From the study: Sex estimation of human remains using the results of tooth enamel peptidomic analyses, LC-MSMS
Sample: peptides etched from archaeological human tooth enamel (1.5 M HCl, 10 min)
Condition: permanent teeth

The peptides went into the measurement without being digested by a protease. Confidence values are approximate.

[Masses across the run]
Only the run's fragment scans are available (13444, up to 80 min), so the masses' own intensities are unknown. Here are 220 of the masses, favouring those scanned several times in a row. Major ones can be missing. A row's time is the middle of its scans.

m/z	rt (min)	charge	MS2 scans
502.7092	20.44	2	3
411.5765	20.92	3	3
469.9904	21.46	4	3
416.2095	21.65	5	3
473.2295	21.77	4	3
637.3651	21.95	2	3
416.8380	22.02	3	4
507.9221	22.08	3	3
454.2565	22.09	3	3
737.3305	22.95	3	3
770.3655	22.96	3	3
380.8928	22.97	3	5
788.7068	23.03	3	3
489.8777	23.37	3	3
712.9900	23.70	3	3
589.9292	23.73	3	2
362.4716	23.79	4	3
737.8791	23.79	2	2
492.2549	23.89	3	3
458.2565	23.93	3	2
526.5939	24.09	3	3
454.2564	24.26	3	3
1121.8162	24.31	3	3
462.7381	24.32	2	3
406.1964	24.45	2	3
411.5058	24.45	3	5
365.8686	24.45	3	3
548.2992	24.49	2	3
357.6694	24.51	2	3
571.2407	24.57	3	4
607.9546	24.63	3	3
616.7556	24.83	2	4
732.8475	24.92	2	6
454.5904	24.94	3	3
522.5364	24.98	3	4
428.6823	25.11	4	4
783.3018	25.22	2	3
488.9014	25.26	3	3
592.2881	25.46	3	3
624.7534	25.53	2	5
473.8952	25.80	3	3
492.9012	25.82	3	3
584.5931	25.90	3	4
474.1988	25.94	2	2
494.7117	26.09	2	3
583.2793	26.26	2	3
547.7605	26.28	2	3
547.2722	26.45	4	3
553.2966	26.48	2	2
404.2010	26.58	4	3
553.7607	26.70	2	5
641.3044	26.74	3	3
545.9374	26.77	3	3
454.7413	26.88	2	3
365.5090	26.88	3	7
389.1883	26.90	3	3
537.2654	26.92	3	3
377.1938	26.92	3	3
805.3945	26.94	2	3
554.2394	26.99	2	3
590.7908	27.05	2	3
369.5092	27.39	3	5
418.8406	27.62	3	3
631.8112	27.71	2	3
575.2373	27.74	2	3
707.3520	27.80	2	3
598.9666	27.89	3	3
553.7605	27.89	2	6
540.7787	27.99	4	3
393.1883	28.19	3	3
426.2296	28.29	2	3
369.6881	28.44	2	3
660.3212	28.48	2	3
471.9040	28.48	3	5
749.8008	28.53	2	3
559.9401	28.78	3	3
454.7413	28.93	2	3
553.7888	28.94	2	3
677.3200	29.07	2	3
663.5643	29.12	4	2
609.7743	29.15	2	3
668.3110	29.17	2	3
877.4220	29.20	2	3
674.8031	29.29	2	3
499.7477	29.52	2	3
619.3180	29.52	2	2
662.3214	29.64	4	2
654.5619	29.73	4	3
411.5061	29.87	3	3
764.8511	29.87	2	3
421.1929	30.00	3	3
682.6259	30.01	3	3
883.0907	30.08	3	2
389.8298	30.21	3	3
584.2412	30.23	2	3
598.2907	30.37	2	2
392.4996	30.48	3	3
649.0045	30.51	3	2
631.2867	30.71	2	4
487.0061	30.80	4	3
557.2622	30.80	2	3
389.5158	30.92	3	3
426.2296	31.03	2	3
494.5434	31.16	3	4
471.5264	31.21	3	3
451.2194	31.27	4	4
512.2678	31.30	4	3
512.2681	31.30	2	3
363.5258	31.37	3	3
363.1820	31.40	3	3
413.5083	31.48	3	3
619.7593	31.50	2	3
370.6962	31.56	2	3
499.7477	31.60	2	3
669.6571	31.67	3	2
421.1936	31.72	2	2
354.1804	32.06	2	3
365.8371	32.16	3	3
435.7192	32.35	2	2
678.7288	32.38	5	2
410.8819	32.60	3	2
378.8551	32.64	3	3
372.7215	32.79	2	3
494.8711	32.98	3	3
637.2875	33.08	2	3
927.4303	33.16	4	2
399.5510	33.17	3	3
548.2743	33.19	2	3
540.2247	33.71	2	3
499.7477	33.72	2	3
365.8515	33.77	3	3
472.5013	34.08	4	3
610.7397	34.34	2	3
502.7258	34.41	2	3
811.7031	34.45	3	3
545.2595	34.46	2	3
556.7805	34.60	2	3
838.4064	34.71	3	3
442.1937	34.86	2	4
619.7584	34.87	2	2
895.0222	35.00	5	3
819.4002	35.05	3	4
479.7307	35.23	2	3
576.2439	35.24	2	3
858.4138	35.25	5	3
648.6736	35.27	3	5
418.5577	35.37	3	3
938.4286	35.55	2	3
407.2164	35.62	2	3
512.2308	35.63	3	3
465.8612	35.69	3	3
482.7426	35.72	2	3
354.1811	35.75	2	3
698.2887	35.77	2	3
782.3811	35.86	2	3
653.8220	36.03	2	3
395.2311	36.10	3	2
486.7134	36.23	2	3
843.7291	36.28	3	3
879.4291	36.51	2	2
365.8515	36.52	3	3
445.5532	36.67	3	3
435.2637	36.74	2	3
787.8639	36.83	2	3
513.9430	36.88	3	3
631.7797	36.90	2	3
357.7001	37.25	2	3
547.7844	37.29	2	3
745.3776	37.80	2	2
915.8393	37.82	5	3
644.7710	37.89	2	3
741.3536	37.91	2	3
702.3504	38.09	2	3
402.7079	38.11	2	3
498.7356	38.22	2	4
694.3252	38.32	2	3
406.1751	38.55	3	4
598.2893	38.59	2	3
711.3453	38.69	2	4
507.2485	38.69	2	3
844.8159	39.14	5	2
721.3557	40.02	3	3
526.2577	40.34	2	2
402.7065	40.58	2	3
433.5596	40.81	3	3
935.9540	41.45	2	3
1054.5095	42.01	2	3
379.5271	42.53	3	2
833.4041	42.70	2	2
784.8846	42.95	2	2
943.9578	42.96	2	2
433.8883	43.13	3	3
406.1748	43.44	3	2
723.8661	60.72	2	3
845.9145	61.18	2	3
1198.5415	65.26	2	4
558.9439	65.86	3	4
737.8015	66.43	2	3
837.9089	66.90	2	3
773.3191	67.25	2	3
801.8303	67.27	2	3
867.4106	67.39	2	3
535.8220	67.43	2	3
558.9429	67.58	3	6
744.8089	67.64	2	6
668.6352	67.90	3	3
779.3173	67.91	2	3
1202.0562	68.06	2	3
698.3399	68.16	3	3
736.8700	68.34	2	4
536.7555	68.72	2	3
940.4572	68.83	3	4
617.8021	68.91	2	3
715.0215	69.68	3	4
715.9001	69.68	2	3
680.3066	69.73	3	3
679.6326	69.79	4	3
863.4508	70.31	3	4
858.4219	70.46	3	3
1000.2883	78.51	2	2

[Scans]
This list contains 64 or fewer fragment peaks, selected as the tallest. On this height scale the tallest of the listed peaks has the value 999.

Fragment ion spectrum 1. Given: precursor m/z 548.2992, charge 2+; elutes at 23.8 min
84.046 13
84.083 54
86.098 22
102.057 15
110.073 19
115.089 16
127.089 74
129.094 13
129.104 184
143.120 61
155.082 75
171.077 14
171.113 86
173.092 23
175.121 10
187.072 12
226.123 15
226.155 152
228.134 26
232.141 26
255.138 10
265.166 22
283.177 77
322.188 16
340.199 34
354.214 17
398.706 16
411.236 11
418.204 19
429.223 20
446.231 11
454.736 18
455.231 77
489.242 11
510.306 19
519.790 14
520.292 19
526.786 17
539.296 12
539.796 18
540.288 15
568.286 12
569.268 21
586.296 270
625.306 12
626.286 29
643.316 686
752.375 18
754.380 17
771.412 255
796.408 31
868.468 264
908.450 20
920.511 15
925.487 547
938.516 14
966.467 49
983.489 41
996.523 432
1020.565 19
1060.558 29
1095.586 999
Putative IDs:
1. VAGPKGPAGERG [very high]
From: Collagen alpha-1(I) chain (COL1A1, P02452)
Matched peaks: {"143.120": "a2", "155.082": "int(GP)", "171.113": "b2", "187.072": "int(GE)", "226.155": "int(PK)", "228.134": "b3", "232.141": "y2", "283.177": "int(GPK)", "340.199": "int(GPKG)", "354.214": "int(AGPK)", "418.204": "y4", "454.736": "y10-NH3++", "489.242": "y5", "510.306": "b6", "539.296": "prec-H2O++", "568.286": "y6-H2O", "569.268": "y6-NH3", "586.296": "y6", "625.306": "y7-H2O", "626.286": "y7-NH3", "643.316": "y7", "754.380": "y8-NH3", "771.412": "y8", "868.468": "y9", "925.487": "y10", "996.523": "y11", "1020.565": "b11", "1095.586": "prec"}

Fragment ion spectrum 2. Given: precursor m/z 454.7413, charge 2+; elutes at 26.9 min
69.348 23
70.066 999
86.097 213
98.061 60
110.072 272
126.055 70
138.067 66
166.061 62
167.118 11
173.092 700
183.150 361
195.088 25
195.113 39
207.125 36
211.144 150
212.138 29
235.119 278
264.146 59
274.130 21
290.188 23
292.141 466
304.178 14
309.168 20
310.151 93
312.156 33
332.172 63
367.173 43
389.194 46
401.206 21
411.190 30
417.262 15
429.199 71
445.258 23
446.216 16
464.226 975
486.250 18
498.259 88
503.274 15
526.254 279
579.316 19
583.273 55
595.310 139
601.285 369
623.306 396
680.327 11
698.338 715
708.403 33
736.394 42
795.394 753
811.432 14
Putative IDs:
1. LPPHPGHPG [very high]
From: Amelogenin, X isoform (AMELX, Q99217) (or a close relative)
Matched peaks: {"70.066": "P immonium", "86.097": "L/I immonium", "110.072": "H immonium", "167.118": "int(PP-CO)", "173.092": "y2", "183.150": "a2", "195.088": "int(GH)", "195.113": "int(PP)", "207.125": "int(PH-CO)", "211.144": "b2", "235.119": "int(PH)", "290.188": "b3-H2O", "292.141": "y3-H2O", "310.151": "y3", "332.172": "int(PPH)", "367.173": "y4", "389.194": "int(PHPG)", "417.262": "a4", "429.199": "int(HPGH)", "445.258": "b4", "464.226": "y5", "486.250": "int(PPHPG)", "526.254": "int(PHPGH)", "601.285": "y6", "623.306": "int(PPHPGH)", "698.338": "y7", "736.394": "b7", "795.394": "y8"}

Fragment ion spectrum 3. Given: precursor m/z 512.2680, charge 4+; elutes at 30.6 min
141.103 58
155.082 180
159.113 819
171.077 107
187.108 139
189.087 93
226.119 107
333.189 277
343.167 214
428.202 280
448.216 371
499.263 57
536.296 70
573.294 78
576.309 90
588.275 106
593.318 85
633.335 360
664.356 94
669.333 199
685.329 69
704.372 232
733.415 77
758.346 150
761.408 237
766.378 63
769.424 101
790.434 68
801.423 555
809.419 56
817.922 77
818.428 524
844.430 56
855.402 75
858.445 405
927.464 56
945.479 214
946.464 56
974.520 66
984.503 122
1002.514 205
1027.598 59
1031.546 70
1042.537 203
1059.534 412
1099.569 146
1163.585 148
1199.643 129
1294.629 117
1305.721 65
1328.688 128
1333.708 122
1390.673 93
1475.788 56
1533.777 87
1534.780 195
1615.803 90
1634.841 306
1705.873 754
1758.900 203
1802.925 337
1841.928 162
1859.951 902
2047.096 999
Putative IDs:
1. SVGPAGPRGPAGPSGPAGKDGRT [very high]
From: Collagen alpha-2(I) chain (COL1A2, P08123)
Matched peaks: {"155.082": "int(GP)", "159.113": "a2", "187.108": "b2", "226.119": "b3-H2O", "333.189": "y3", "448.216": "y4", "536.296": "int(PAGPRG)", "576.309": "y5", "633.335": "y6", "704.372": "y7", "761.408": "b9-H2O", "801.423": "y8", "809.419": "y18-NH3++", "817.922": "y18++", "844.430": "y19-H2O++", "858.445": "y9", "927.464": "y10-H2O", "945.479": "y10", "1042.537": "y11", "1634.841": "y18", "1705.873": "y19", "1802.925": "y20", "1841.928": "y21-H2O", "1859.951": "y21"}

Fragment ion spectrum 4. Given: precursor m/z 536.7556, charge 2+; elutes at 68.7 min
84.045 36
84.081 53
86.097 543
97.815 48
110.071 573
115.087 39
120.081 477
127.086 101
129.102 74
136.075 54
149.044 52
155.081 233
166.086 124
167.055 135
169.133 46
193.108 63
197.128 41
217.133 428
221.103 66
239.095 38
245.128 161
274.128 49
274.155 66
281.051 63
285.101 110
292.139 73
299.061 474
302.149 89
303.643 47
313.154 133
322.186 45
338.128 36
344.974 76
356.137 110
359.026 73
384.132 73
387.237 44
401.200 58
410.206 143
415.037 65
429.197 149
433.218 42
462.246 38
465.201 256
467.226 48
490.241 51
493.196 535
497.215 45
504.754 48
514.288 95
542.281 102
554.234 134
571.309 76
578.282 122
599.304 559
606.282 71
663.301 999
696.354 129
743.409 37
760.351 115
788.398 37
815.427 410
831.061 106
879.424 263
Putative IDs:
1. HM(ox)AHLGPFF [very high]
From: Enamelin (ENAM, Q9NRM1)
Matched peaks: {"86.097": "L/I immonium", "110.071": "H immonium", "120.081": "F immonium", "127.086": "int(GP-CO)", "155.081": "int(GP)", "166.086": "y1", "217.133": "int(PF-CO)", "221.103": "b2-CH4SO", "245.128": "int(PF)", "285.101": "b2", "292.139": "b3-CH4SO", "302.149": "int(GPF)", "303.643": "b5++", "313.154": "y2", "322.186": "int(AHL)", "338.128": "b3-H2O", "356.137": "b3", "410.206": "y3", "429.197": "b4-CH4SO", "465.201": "a4", "467.226": "y4", "493.196": "b4", "504.754": "prec-CH4SO++", "542.281": "b5-CH4SO", "578.282": "a5", "599.304": "b6-CH4SO", "606.282": "b5", "663.301": "b6", "696.354": "b7-CH4SO", "760.351": "b7", "788.398": "y7"}

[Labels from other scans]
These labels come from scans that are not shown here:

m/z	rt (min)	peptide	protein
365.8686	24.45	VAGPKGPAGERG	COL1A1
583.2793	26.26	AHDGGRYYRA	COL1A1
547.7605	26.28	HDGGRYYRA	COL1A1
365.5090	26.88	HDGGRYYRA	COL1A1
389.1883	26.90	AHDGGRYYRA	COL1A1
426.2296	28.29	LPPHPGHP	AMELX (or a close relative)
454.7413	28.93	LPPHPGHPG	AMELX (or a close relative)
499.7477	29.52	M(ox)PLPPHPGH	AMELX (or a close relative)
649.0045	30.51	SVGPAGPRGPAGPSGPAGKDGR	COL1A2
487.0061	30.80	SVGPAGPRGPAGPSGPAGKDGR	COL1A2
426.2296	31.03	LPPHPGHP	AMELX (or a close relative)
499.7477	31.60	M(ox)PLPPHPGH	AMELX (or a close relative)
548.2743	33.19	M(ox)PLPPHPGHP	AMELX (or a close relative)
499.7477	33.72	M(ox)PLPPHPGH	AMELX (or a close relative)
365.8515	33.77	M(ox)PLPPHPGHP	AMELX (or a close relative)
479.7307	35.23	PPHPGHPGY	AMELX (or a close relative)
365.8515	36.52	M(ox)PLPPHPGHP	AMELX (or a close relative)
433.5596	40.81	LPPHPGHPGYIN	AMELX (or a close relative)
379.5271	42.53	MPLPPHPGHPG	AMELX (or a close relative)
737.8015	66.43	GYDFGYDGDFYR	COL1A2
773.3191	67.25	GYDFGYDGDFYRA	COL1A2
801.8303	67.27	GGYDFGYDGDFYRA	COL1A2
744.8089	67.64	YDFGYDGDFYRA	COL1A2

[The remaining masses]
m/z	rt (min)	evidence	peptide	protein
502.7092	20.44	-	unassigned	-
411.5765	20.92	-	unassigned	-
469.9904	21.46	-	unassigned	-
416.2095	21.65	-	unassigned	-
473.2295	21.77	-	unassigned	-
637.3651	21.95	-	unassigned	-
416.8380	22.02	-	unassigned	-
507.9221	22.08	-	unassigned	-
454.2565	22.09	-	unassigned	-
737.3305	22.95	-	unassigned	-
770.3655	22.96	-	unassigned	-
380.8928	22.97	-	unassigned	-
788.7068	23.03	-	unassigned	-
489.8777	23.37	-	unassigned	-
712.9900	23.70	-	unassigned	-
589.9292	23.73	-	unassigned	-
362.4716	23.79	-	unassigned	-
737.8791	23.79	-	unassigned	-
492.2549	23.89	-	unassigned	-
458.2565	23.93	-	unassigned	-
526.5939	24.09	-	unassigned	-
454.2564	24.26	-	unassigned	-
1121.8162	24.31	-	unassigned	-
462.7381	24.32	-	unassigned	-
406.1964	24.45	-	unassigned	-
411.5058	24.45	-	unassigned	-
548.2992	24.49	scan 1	VAGPKGPAGERG	COL1A1
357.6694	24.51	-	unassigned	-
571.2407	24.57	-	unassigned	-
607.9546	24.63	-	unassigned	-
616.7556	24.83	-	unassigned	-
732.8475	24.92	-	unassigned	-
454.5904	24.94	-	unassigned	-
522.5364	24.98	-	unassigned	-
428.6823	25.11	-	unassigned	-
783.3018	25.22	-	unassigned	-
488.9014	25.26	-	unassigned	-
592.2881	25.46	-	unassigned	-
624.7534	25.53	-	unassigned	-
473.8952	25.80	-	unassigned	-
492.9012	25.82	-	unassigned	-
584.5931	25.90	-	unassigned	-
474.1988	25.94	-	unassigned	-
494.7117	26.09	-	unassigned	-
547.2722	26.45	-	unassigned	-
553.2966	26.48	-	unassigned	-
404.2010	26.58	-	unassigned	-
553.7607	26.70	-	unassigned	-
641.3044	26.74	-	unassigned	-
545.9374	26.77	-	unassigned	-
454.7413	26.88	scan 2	LPPHPGHPG	AMELX (or a close relative)
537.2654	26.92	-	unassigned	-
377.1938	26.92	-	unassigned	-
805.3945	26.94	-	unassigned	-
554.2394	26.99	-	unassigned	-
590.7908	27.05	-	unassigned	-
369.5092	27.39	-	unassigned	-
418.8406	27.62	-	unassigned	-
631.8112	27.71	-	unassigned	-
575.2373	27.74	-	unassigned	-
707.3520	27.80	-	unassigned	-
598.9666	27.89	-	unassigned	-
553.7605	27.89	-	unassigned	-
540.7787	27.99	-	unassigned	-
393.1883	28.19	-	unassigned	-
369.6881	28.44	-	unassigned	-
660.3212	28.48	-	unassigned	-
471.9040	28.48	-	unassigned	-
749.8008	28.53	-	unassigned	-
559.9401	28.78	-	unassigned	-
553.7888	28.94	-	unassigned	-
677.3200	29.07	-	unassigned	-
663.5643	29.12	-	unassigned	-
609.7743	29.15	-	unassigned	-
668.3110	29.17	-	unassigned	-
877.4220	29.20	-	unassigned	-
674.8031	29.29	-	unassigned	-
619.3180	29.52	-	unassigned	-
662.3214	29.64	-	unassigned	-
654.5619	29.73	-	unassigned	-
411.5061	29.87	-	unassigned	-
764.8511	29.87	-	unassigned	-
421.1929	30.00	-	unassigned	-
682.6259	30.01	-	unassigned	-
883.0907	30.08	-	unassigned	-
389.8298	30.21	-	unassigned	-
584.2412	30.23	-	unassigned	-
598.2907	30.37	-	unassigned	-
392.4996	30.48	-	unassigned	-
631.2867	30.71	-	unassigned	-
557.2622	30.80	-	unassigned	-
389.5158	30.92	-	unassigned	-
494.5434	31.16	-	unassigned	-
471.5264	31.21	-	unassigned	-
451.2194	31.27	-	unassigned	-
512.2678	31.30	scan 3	SVGPAGPRGPAGPSGPAGKDGRT	COL1A2
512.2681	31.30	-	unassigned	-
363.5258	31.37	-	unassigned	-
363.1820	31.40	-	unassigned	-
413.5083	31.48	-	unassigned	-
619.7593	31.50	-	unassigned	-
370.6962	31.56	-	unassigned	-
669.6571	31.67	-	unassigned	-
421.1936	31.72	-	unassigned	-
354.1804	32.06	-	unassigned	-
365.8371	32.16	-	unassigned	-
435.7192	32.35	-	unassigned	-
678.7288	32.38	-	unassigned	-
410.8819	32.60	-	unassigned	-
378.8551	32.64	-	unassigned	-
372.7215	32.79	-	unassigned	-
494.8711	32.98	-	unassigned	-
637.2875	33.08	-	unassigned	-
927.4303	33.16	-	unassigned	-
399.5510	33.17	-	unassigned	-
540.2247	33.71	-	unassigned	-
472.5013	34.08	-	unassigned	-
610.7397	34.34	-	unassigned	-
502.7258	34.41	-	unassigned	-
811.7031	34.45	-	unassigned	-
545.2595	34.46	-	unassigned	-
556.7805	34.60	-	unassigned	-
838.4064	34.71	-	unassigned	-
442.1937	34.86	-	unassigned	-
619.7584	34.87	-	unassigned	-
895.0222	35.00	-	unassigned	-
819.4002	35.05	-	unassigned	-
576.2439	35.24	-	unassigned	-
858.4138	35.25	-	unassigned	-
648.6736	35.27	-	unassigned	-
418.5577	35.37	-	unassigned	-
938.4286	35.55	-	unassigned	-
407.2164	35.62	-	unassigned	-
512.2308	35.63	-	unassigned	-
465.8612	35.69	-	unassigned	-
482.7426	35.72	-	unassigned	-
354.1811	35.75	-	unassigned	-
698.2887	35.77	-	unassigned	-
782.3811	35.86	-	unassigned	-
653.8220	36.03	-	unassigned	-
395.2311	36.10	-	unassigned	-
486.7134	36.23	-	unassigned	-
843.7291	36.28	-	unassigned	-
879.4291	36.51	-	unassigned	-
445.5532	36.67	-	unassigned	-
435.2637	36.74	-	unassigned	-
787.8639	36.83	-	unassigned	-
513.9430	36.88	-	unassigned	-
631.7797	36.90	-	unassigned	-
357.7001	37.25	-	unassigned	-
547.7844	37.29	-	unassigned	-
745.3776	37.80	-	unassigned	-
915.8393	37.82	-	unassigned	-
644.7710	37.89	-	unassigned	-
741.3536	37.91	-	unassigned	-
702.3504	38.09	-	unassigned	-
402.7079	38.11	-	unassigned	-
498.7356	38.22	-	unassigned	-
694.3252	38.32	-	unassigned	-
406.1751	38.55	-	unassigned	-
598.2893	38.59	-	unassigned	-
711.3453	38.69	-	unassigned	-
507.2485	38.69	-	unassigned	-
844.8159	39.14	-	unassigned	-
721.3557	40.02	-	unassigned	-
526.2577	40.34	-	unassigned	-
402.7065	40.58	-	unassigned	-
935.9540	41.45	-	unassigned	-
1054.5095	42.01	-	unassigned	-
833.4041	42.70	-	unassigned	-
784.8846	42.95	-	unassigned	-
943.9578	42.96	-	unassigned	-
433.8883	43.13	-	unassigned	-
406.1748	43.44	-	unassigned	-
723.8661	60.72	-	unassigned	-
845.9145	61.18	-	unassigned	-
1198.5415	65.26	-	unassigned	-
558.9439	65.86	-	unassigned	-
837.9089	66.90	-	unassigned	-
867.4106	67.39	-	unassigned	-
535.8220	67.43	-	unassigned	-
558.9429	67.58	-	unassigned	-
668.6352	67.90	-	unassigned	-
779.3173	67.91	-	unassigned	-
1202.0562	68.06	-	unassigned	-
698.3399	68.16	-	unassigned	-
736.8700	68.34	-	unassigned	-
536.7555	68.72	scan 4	HM(ox)AHLGPFF	ENAM
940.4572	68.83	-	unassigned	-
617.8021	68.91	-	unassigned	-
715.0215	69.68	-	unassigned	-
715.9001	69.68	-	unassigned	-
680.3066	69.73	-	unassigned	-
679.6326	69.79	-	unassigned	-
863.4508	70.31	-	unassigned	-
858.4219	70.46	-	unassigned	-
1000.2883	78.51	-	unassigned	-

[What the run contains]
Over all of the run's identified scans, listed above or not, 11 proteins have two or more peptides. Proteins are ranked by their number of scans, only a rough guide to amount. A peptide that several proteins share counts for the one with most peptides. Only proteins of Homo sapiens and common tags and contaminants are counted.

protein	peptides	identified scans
Amelogenin, X isoform (AMELX, Q99217)	28	127
Collagen alpha-2(I) chain (COL1A2, P08123)	44	85
Collagen alpha-1(I) chain (COL1A1, P02452)	32	57
Enamelin (ENAM, Q9NRM1)	32	45
Alpha-2-HS-glycoprotein (AHSG, P02765)	7	8
Ameloblastin (AMBN, Q9NP70)	6	8
Dentin sialophosphoprotein (DSPP, Q9NZW4)	4	7
Amelogenin, Y isoform (AMELY, Q99218)	3	4
Dentin matrix acidic phosphoprotein 1 (DMP1, Q13316)	2	4
Dermcidin (DCD, P81605), a common contaminant	2	3
Antithrombin-III (SERPINC1, P01008)	2	2